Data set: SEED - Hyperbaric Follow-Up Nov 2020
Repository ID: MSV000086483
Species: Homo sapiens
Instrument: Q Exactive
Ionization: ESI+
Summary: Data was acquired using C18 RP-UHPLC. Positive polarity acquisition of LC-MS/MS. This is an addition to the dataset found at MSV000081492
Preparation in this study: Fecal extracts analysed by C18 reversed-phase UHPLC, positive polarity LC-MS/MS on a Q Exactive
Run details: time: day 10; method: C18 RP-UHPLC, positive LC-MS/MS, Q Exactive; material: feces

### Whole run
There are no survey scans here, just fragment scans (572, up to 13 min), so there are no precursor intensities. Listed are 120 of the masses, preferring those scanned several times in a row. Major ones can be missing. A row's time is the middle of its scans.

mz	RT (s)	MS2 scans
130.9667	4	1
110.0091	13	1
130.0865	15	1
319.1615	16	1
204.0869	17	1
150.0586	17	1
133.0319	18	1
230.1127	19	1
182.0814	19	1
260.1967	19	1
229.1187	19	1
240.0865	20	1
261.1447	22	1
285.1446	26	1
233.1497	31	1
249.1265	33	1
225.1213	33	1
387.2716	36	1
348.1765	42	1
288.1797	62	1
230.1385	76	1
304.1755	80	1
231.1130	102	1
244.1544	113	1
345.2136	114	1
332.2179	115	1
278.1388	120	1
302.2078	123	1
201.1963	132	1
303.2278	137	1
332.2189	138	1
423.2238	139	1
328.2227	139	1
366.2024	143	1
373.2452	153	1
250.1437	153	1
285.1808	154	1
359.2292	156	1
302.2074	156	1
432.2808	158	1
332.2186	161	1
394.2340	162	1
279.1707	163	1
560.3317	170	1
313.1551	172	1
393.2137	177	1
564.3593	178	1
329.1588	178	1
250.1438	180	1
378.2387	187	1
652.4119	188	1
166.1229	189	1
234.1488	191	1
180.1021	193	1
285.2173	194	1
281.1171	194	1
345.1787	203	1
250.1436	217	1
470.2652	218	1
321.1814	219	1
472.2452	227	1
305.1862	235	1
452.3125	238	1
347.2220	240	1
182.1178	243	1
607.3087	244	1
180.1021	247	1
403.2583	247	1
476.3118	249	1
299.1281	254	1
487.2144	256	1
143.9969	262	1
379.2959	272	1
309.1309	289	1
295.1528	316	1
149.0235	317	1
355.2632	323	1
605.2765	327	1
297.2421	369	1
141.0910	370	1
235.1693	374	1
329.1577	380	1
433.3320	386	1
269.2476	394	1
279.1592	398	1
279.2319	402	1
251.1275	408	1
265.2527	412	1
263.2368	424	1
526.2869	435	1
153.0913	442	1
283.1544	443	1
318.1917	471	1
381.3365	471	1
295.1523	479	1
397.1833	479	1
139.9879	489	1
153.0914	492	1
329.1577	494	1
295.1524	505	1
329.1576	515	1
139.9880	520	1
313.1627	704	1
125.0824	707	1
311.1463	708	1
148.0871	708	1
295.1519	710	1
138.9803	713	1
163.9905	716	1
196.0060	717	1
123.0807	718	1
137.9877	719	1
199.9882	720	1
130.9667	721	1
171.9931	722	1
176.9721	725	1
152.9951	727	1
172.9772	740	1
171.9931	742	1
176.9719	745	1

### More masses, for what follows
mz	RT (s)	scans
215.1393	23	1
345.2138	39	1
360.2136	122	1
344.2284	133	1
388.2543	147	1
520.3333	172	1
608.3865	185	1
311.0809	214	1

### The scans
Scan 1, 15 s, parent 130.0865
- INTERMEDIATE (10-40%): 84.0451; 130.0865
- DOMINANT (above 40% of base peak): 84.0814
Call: [M+H]+ of C6H11NO2; best candidate, uncertain: Pipecolic acid, O=C(O)C1CCCCN1. Likely class: Carboxylic acids and derivatives.
Peaks:
  84.0451 C4H6NO+ loss of C2H6O
  84.0814 C5H10N+ loss of CH2O2
  130.0865 precursor
Ranked candidates for C6H11NO2 [M+H]+:
  Pipecolic acid, O=C(O)C1CCCCN1: 70%
  none of these: 30%

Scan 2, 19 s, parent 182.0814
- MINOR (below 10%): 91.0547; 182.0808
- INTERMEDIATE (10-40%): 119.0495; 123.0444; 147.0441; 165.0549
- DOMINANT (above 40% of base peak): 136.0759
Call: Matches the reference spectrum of Tyrosine. Formula C9H11NO3, ion [M+H]+, structure c1cc(O)ccc1CC(N)C(=O)O. Class: Carboxylic acids and derivatives.
Peaks:
  91.0547 C7H7+ loss of C2H5NO3
  119.0495 C8H7O+ loss of CH5NO2
  123.0444 C7H7O2+ loss of C2H5NO
  136.0759 C8H10NO+ loss of CH2O2
  147.0441 C9H7O2+ loss of H2O + NH3
  165.0549 C9H9O3+ loss of NH3
  182.0808 precursor

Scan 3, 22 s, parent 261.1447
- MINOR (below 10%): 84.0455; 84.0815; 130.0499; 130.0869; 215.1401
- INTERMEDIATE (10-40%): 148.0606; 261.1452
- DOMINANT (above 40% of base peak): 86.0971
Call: Tentative: Leu-Glu (C11H20N2O5, [M+H]+), CC(C)CC(N)C(=O)NC(CCC(=O)O)C(=O)O, or a close isomer. Alternative with the same formula: Isoleucylglutamate (CCC(C)C(N)C(=O)NC(CCC(=O)O)C(=O)O). (Organic acids and derivatives > Carboxylic acids and derivatives).
Peaks:
  84.0455 C4H6NO+
  84.0815 C5H10N+
  86.0971 C5H12N+
  130.0499 C5H8NO3+
  130.0869 C6H12NO2+
  148.0606 C5H10NO4+
  215.1401 C10H19N2O3+ loss of CH2O2
  261.1452 precursor

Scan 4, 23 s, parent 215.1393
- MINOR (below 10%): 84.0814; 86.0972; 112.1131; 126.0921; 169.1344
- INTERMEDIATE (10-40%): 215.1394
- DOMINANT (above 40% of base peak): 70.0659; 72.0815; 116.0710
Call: [M+H]+, C10H18N2O3, CC(C)C(N)C(=O)N1CCCC1C(=O)O, Valylproline [level 2]. (Organic acids and derivatives / Carboxylic acids and derivatives).
Peaks:
  70.0659 C4H8N+ pyrrolinium (proline/pyrrolidine immonium)
  72.0815 C4H10N+ valine immonium
  84.0814 C5H10N+
  86.0972 C5H12N+
  116.0710 C5H10NO2+ (*N1CCCC1C(=O)O)
  215.1394 precursor

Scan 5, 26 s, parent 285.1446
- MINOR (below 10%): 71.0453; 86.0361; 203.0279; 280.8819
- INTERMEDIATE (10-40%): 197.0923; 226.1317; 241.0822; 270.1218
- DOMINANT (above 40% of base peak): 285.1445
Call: C13H20N2O5, seen as [M+H]+; assigned to Palythene, CC=CNC1=C(OC)C(=NCC(=O)O)CC(O)(CO)C1. Likely class: Carboxylic acids and derivatives.
Peaks:
  197.0923 C9H13N2O3+ loss of C4H8O2
  226.1317 C11H18N2O3+•
  241.0822 C10H13N2O5+ loss of C3H8
  270.1218 C12H18N2O5+•
  285.1445 precursor
Ranked candidates for C13H20N2O5 [M+H]+:
  Palythene, CC=CNC1=C(OC)C(=NCC(=O)O)CC(O)(CO)C1: 97%
  none of these: 3%

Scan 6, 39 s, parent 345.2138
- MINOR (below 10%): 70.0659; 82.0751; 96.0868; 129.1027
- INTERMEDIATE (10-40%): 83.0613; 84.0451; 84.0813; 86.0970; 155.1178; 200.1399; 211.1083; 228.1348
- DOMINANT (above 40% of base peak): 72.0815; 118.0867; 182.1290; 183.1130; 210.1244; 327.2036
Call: Tentatively Gln-Val-Val, CC(C)C(NC(=O)C(NC(=O)C(N)CCC(N)=O)C(C)C)C(=O)O or a related isomer (C15H28N4O5, [M+H]+).
Peaks:
  70.0659 C4H8N+
  72.0815 C4H10N+
  83.0613 C4H7N2+
  84.0451 C4H6NO+
  84.0813 C5H10N+
  86.0970 C5H12N+
  118.0867 C5H12NO2+
  129.1027 C6H13N2O+
  155.1178 C8H15N2O+
  182.1290 C9H16N3O+
  183.1130 C9H15N2O2+
  200.1399 C9H18N3O2+
  210.1244 C10H16N3O2+
  211.1083 C10H15N2O3+
  228.1348 C10H18N3O3+
  327.2036 C15H27N4O4+ loss of H2O
Ranked candidates for C15H28N4O5 [M+H]+:
  Gln-Val-Val, CC(C)C(NC(=O)C(NC(=O)C(N)CCC(N)=O)C(C)C)C(=O)O: 39%
  none of these: 61%

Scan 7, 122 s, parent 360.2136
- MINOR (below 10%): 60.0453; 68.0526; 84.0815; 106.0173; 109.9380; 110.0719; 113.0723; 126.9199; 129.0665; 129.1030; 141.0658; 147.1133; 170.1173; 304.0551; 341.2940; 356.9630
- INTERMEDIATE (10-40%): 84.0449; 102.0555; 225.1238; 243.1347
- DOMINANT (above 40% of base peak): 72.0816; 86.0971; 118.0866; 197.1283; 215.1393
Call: Tentatively Glu-Ile-Val, CCC(C)C(NC(=O)C(N)CCC(=O)O)C(=O)NC(C(=O)O)C(C)C or a related isomer (C16H29N3O6, [M+H]+). Likely class: Polypeptides.
Peaks:
  60.0453 C2H6NO+
  72.0816 C4H10N+
  84.0449 C4H6NO+
  84.0815 C5H10N+
  86.0971 C5H12N+
  102.0555 C4H8NO2+
  110.0719 C5H8N3+
  118.0866 C5H12NO2+
  129.0665 C5H9N2O2+
  129.1030 C6H13N2O+
  141.0658 C6H9N2O2+
  147.1133 C6H15N2O2+
  170.1173 C9H16NO2+
  197.1283 C10H17N2O2+
  215.1393 C10H19N2O3+
  225.1238 C11H17N2O3+
  243.1347 C11H19N2O4+
Ranked candidates for C16H29N3O6 [M+H]+:
  Glu-Ile-Val, CCC(C)C(NC(=O)C(N)CCC(=O)O)C(=O)NC(C(=O)O)C(C)C: 34%
  Glu-Leu-Val, CC(C)CC(NC(=O)C(N)CCC(=O)O)C(=O)NC(C(=O)O)C(C)C: 9%
  none of these: 57%

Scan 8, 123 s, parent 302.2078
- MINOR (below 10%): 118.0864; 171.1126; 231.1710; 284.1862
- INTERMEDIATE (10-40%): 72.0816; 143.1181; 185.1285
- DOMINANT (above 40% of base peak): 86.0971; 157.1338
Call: Tentatively Ala-Ile-Val, CCC(C)C(NC(=O)C(C)N)C(=O)NC(C(=O)O)C(C)C or a related isomer (C14H27N3O4, [M+H]+).
Peaks:
  72.0816 C4H10N+
  86.0971 C5H12N+
  118.0864 C5H12NO2+
  143.1181 C7H15N2O+
  157.1338 C8H17N2O+
  171.1126 C8H15N2O2+
  185.1285 C9H17N2O2+
  231.1710 C11H23N2O3+ loss of C3H5NO

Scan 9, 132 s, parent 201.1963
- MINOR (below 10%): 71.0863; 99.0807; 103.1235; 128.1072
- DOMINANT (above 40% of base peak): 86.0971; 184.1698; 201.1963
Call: Level 2: C11H24N2O | [M+H]+ | CCCCCC(=O)NCCCCCN.
Peaks:
  71.0863 C5H11+ (*CCCCC)
  86.0971 C5H12N+ (*CCCCCN)
  99.0807 C6H11O+ (*C(=O)CCCCC)
  103.1235 C5H15N2+ (*NCCCCCN)
  128.1072 C7H14NO+ (*CNC(=O)CCCCC)
  184.1698 C11H22NO+ loss of NH3
  201.1963 precursor

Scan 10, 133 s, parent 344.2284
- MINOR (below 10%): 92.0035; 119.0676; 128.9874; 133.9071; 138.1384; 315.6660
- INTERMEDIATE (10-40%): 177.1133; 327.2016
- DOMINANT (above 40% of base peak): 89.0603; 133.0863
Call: C14H30O8, seen as [M+NH4]+; assigned to heptaethylene glycol, OCCOCCOCCOCCOCCOCCOCCO. Likely class: Organooxygen compounds.
Peaks:
  89.0603 C4H9O2+ (*CCOCCO)
  133.0863 C6H13O3+ (*CCOCCOCCO)
  177.1133 C8H17O4+ (*CCOCCOCCOCCO)
  327.2016 C14H31O8+ loss of NH3
Ranked candidates for C14H30O8 [M+NH4]+:
  heptaethylene glycol, OCCOCCOCCOCCOCCOCCOCCO: 94%
  none of these: 6%

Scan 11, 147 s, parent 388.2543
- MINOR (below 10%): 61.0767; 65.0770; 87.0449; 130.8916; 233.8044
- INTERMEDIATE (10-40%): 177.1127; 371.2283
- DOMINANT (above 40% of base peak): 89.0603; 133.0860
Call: Likely Octaethylene glycol, OCCOCCOCCOCCOCCOCCOCCOCCO (C16H34O9, [M+NH4]+). Likely class: Organooxygen compounds.
Peaks:
  87.0449 C4H7O2+
  89.0603 C4H9O2+ (*CCOCCO)
  133.0860 C6H13O3+ (*CCOCCOCCO)
  177.1127 C8H17O4+ (*CCOCCOCCOCCO)
  371.2283 C16H35O9+ loss of NH3
Ranked candidates for C16H34O9 [M+NH4]+:
  Octaethylene glycol, OCCOCCOCCOCCOCCOCCOCCOCCO: 89%
  none of these: 11%

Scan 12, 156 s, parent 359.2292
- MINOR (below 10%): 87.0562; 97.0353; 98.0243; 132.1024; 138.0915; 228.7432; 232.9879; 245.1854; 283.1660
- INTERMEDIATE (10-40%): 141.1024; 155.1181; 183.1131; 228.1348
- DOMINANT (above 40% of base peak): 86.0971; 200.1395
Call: Tentatively Asn-Leu-Ile, CCC(C)C(NC(=O)C(CC(C)C)NC(=O)C(N)CC(N)=O)C(=O)O or a related isomer (C16H30N4O5, [M+H]+). Likely class: Polypeptides.
Peaks:
  86.0971 C5H12N+
  87.0562 C3H7N2O+
  132.1024 C6H14NO2+
  138.0915 C8H12NO+
  141.1024 C7H13N2O+
  155.1181 C8H15N2O+
  183.1131 C9H15N2O2+
  200.1395 C9H18N3O2+
  228.1348 C10H18N3O3+

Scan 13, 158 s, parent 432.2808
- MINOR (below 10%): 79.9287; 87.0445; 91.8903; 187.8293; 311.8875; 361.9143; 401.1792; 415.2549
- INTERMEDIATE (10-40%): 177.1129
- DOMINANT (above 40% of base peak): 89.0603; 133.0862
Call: Likely Nonaethylene glycol, OCCOCCOCCOCCOCCOCCOCCOCCOCCO (C18H38O10, [M+NH4]+). Likely class: Organooxygen compounds.
Peaks:
  89.0603 C4H9O2+ (*CCOCCO)
  133.0862 C6H13O3+ (*CCOCCOCCO)
  177.1129 C8H17O4+ (*CCOCCOCCOCCO)
  415.2549 C18H39O10+ loss of NH3
Ranked candidates for C18H38O10 [M+NH4]+:
  Nonaethylene glycol, OCCOCCOCCOCCOCCOCCOCCOCCOCCO: 76%
  none of these: 24%

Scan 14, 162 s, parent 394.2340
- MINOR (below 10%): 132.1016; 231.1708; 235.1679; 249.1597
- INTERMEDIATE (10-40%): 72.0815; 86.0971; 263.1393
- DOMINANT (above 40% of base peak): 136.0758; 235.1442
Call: Tentatively Tyr-Leu-Val, CC(C)CC(NC(=O)C(N)Cc1ccc(O)cc1)C(=O)NC(C(=O)O)C(C)C or a related isomer (C20H31N3O5, [M+H]+). Likely class: Carboxylic acids and derivatives.
Peaks:
  72.0815 C4H10N+
  86.0971 C5H12N+
  132.1016 C6H14NO2+
  136.0758 C8H10NO+
  231.1708 C11H23N2O3+
  235.1442 C13H19N2O2+
  249.1597 C14H21N2O2+
  263.1393 C14H19N2O3+
Ranked candidates for C20H31N3O5 [M+H]+:
  Tyr-Leu-Val, CC(C)CC(NC(=O)C(N)Cc1ccc(O)cc1)C(=O)NC(C(=O)O)C(C)C: 35%
  Tyr-Ile-Val, CCC(C)C(NC(=O)C(N)Cc1ccc(O)cc1)C(=O)NC(C(=O)O)C(C)C: 5%
  Tyr-Val-Leu, CC(C)CC(NC(=O)C(NC(=O)C(N)Cc1ccc(O)cc1)C(C)C)C(=O)O: 4%
  none of these: 56%

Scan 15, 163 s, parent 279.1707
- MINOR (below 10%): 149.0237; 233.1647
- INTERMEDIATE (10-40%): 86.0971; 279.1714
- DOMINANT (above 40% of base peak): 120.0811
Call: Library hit: H-Phe-Leu-OH; C15H22N2O3; [M+H]+; CC(C)CC(NC(=O)C(N)Cc1ccccc1)C(=O)O. Could also be Phenylalanylisoleucine (CCC(C)C(NC(=O)C(N)Cc1ccccc1)C(=O)O). Compound class: Carboxylic acids and derivatives.
Peaks:
  86.0971 C5H12N+
  120.0811 C8H10N+
  233.1647 C14H21N2O+ loss of CH2O2
  279.1714 precursor

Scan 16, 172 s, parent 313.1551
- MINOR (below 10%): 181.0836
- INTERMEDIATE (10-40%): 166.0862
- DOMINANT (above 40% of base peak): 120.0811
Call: [M+H]+ of C18H20N2O3: Phe-Phe, NC(Cc1ccccc1)C(=O)NC(Cc1ccccc1)C(=O)O, or an isomer much like it. Likely class: Carboxylic acids and derivatives.
Peaks:
  120.0811 C8H10N+
  166.0862 C9H12NO2+

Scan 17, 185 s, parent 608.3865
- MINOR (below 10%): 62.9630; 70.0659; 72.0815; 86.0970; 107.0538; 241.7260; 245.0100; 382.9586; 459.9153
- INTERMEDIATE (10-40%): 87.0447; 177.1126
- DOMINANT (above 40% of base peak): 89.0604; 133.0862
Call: C26H54O14, seen as [M+NH4]+; assigned to HO-PEG13-OH, OCCOCCOCCOCCOCCOCCOCCOCCOCCOCCOCCOCCOCCO. Likely class: Organooxygen compounds.
Peaks:
  87.0447 C4H7O2+
  89.0604 C4H9O2+ (*CCOCCO)
  133.0862 C6H13O3+ (*CCOCCOCCO)
  177.1126 C8H17O4+ (*CCOCCOCCOCCO)
Ranked candidates for C26H54O14 [M+NH4]+:
  HO-PEG13-OH, OCCOCCOCCOCCOCCOCCOCCOCCOCCOCCOCCOCCOCCO: 95%
  none of these: 5%

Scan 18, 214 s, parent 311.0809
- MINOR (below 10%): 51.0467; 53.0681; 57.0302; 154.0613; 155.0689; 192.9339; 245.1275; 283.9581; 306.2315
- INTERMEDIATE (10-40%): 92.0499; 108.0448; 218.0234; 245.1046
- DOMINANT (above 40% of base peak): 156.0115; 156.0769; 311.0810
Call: C12H14N4O4S, seen as [M+H]+. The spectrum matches Sulfadimethoxine, COc1cc(NS(=O)(=O)c2ccc(N)cc2)nc(OC)n1 (MSI level 2). Could also be Sulfadoxine (COc1ncnc(NS(=O)(=O)c2ccc(N)cc2)c1OC). Class: Benzenoids / Benzene and substituted derivatives.
Peaks:
  92.0499 C6H6N+
  108.0448 C6H6NO+
  154.0613 C6H8N3O2+
  156.0115 C6H6NO2S+
  156.0769 C6H10N3O2+
  218.0234 C6H8N3O4S+ loss of C6H7N
  245.1046 C12H13N4O2+ loss of H2O2S
  311.0810 precursor

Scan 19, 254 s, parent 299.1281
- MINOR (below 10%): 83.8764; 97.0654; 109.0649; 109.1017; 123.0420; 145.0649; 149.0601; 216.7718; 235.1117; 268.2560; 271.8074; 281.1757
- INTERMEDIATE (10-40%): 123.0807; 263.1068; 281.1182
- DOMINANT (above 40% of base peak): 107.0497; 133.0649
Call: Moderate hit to Enterolactone, O=C1OCC(Cc2cccc(O)c2)C1Cc1cccc(O)c1; C18H18O4 as [M+H]+. The formula is firmer than the structure. (Lignans, neolignans and related compounds > Furanoid lignans).
Peaks:
  107.0497 C7H7O+
  133.0649 C9H9O+
  145.0649 C10H9O+
  149.0601 C9H9O2+
  235.1117 C17H15O+ loss of CH2O2 + H2O
  263.1068 C18H15O2+ loss of 2 H2O
  281.1182 C18H17O3+ loss of H2O

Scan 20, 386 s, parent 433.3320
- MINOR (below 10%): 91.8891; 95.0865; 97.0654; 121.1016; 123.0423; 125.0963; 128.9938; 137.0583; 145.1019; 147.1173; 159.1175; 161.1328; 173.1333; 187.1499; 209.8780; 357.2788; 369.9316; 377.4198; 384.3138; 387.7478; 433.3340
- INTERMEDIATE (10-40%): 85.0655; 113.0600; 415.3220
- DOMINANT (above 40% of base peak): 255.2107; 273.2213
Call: Tentatively Barbourgenin, CC1C2C(CC3C4CCC5CC(O)CCC5(C)C4CCC32C)OC12CCC(CO)CO2 or a related isomer (C27H44O4, [M+H]+).
Peaks:
  85.0655 C5H9O+
  95.0865 C7H11+
  97.0654 C6H9O+
  113.0600 C6H9O2+
  121.1016 C9H13+
  145.1019 C11H13+
  147.1173 C11H15+
  159.1175 C12H15+
  161.1328 C12H17+
  173.1333 C13H17+
  255.2107 C19H27+
  273.2213 C19H29O+
  357.2788 C24H37O2+ loss of C3H8O2
  415.3220 C27H43O3+ loss of H2O
  433.3340 precursor
Ranked candidates for C27H44O4 [M+H]+:
  Barbourgenin, CC1C2C(CC3C4CCC5CC(O)CCC5(C)C4CCC32C)OC12CCC(CO)CO2: 5%
  CC1C2C(CC3C4CCC5CC(O)CCC5(C)C4CCC32C)OC12CCC(C)(O)CO2: 5%
  CC1COC2(OC3CC4C5CCC6CC(O)CCC6(C)C5CCC4(C)C3C2C)C(O)C1: 4%
  CC1COC(C2(O)OC3CC4C5CCC6CC(O)CCC6(C)C5CCC4(C)C3C2C)C1: 3%
  none of these: 83%

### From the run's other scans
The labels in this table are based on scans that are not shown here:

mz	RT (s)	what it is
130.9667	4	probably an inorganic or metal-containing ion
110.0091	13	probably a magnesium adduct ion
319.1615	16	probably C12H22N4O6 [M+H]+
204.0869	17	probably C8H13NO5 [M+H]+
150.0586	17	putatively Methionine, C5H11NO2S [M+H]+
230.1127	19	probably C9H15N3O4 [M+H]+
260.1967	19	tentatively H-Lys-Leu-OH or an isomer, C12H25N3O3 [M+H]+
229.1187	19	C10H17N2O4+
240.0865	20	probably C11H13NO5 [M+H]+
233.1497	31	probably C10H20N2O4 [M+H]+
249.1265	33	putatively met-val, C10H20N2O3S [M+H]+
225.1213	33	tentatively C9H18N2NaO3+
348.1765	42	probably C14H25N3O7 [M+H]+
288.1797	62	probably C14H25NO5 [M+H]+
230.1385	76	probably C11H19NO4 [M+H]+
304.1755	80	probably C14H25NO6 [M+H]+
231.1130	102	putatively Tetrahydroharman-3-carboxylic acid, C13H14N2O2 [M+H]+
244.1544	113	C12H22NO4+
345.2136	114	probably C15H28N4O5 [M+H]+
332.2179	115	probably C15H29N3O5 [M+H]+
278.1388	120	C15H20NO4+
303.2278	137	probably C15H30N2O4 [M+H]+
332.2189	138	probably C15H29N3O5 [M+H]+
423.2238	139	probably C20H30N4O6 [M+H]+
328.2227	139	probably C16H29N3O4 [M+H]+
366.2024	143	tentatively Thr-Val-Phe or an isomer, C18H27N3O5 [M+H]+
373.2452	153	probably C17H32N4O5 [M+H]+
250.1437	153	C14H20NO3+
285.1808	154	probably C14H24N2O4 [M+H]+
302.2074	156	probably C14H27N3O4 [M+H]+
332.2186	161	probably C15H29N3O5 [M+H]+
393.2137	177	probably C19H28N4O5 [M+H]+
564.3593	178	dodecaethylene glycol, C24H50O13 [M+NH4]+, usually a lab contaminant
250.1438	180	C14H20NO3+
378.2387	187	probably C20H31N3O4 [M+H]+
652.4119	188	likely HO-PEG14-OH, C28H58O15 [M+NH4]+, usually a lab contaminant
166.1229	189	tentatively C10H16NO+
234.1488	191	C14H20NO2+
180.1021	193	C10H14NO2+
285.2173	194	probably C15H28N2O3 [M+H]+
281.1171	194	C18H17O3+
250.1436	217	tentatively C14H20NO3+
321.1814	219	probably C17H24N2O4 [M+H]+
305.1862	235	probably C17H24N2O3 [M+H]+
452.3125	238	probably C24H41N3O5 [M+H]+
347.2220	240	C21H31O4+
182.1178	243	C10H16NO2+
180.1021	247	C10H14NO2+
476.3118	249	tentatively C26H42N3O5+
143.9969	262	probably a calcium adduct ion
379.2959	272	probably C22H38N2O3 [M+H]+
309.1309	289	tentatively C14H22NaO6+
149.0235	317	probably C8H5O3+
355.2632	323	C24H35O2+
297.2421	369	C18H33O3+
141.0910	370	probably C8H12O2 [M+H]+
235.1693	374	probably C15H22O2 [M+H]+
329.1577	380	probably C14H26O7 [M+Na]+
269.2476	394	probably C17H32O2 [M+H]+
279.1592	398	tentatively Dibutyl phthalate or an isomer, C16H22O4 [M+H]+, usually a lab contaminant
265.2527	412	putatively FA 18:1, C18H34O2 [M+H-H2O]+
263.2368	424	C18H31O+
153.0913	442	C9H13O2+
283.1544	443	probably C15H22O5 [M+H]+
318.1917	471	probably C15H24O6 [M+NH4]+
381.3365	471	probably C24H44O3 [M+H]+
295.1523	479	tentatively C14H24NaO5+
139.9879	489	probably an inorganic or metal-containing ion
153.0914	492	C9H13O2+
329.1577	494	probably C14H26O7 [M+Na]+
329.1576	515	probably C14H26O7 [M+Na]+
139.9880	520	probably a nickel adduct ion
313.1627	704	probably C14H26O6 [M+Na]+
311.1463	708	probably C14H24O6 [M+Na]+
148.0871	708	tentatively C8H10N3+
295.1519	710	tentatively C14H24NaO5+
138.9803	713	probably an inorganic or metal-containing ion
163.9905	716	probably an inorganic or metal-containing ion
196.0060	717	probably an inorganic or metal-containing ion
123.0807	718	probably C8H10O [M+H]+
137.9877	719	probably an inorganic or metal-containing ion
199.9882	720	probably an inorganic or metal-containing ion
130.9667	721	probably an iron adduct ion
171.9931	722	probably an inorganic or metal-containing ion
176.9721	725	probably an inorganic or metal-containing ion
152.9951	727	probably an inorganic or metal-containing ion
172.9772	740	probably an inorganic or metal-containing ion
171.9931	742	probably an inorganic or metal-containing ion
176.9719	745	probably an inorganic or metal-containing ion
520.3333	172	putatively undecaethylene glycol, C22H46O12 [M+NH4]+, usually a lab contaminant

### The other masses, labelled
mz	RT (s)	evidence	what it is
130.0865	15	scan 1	tentatively Pipecolic acid, C6H11NO2 [M+H]+
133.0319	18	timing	probably [M+H-NH3]+ of the molecule that gives 150.0586 (putatively Methionine)
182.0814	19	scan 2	putatively Tyrosine, C9H11NO3 [M+H]+
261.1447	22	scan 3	tentatively Leu-Glu or an isomer, C11H20N2O5 [M+H]+
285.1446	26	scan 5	Palythene, C13H20N2O5 [M+H]+
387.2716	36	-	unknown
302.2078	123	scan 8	tentatively Ala-Ile-Val or an isomer, C14H27N3O4 [M+H]+
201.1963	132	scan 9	putatively CCCCCC(=O)NCCCCCN, C11H24N2O [M+H]+
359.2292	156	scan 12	tentatively Asn-Leu-Ile or an isomer, C16H30N4O5 [M+H]+
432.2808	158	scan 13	likely Nonaethylene glycol, C18H38O10 [M+NH4]+, usually a lab contaminant
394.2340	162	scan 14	tentatively Tyr-Leu-Val or an isomer, C20H31N3O5 [M+H]+
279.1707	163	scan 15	putatively H-Phe-Leu-OH or an isomer, C15H22N2O3 [M+H]+
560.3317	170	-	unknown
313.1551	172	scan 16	Phe-Phe or an isomer, C18H20N2O3 [M+H]+
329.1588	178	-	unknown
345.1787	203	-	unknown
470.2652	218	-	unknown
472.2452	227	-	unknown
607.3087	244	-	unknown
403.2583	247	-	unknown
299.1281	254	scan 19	tentatively Enterolactone or an isomer, C18H18O4 [M+H]+
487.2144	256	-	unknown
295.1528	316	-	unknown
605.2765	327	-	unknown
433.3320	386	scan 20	tentatively Barbourgenin or an isomer, C27H44O4 [M+H]+
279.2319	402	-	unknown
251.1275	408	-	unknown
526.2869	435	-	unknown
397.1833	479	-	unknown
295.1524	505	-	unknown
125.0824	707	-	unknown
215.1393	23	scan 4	putatively Valylproline, C10H18N2O3 [M+H]+
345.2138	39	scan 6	tentatively Gln-Val-Val or an isomer, C15H28N4O5 [M+H]+
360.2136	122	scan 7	tentatively Glu-Ile-Val or an isomer, C16H29N3O6 [M+H]+
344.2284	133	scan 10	heptaethylene glycol, C14H30O8 [M+NH4]+, usually a lab contaminant
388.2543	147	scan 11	likely Octaethylene glycol, C16H34O9 [M+NH4]+, usually a lab contaminant
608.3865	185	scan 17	HO-PEG13-OH, C26H54O14 [M+NH4]+, usually a lab contaminant
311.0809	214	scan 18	putatively Sulfadimethoxine or an isomer, C12H14N4O4S [M+H]+, often an added standard

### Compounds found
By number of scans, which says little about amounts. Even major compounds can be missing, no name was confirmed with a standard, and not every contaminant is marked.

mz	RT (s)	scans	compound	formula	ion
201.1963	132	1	putatively CCCCCC(=O)NCCCCCN	C11H24N2O	[M+H]+
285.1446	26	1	Palythene	C13H20N2O5	[M+H]+
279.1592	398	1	tentatively Dibutyl phthalate or an isomer, usually a lab contaminant	C16H22O4	[M+H]+
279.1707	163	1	putatively H-Phe-Leu-OH or an isomer	C15H22N2O3	[M+H]+
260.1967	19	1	tentatively H-Lys-Leu-OH or an isomer	C12H25N3O3	[M+H]+
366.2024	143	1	tentatively Thr-Val-Phe or an isomer	C18H27N3O5	[M+H]+
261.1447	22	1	tentatively Leu-Glu or an isomer	C11H20N2O5	[M+H]+
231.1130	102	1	putatively Tetrahydroharman-3-carboxylic acid	C13H14N2O2	[M+H]+
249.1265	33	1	putatively met-val	C10H20N2O3S	[M+H]+
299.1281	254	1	tentatively Enterolactone or an isomer	C18H18O4	[M+H]+
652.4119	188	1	likely HO-PEG14-OH, usually a lab contaminant	C28H58O15	[M+NH4]+
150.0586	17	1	putatively Methionine	C5H11NO2S	[M+H]+
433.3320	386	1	tentatively Barbourgenin or an isomer	C27H44O4	[M+H]+
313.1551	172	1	Phe-Phe or an isomer	C18H20N2O3	[M+H]+
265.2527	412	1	putatively FA 18:1	C18H34O2	[M+H-H2O]+
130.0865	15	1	tentatively Pipecolic acid	C6H11NO2	[M+H]+
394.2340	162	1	tentatively Tyr-Leu-Val or an isomer	C20H31N3O5	[M+H]+
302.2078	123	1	tentatively Ala-Ile-Val or an isomer	C14H27N3O4	[M+H]+
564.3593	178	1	dodecaethylene glycol, usually a lab contaminant	C24H50O13	[M+NH4]+
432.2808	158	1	likely Nonaethylene glycol, usually a lab contaminant	C18H38O10	[M+NH4]+
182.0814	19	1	putatively Tyrosine	C9H11NO3	[M+H]+
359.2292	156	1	tentatively Asn-Leu-Ile or an isomer	C16H30N4O5	[M+H]+
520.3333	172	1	putatively undecaethylene glycol, usually a lab contaminant	C22H46O12	[M+NH4]+
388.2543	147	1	likely Octaethylene glycol, usually a lab contaminant	C16H34O9	[M+NH4]+
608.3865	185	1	HO-PEG13-OH, usually a lab contaminant	C26H54O14	[M+NH4]+
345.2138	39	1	tentatively Gln-Val-Val or an isomer	C15H28N4O5	[M+H]+
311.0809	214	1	putatively Sulfadimethoxine or an isomer, often an added standard	C12H14N4O4S	[M+H]+
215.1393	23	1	putatively Valylproline	C10H18N2O3	[M+H]+
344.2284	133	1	heptaethylene glycol, usually a lab contaminant	C14H30O8	[M+NH4]+
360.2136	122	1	tentatively Glu-Ile-Val or an isomer	C16H29N3O6	[M+H]+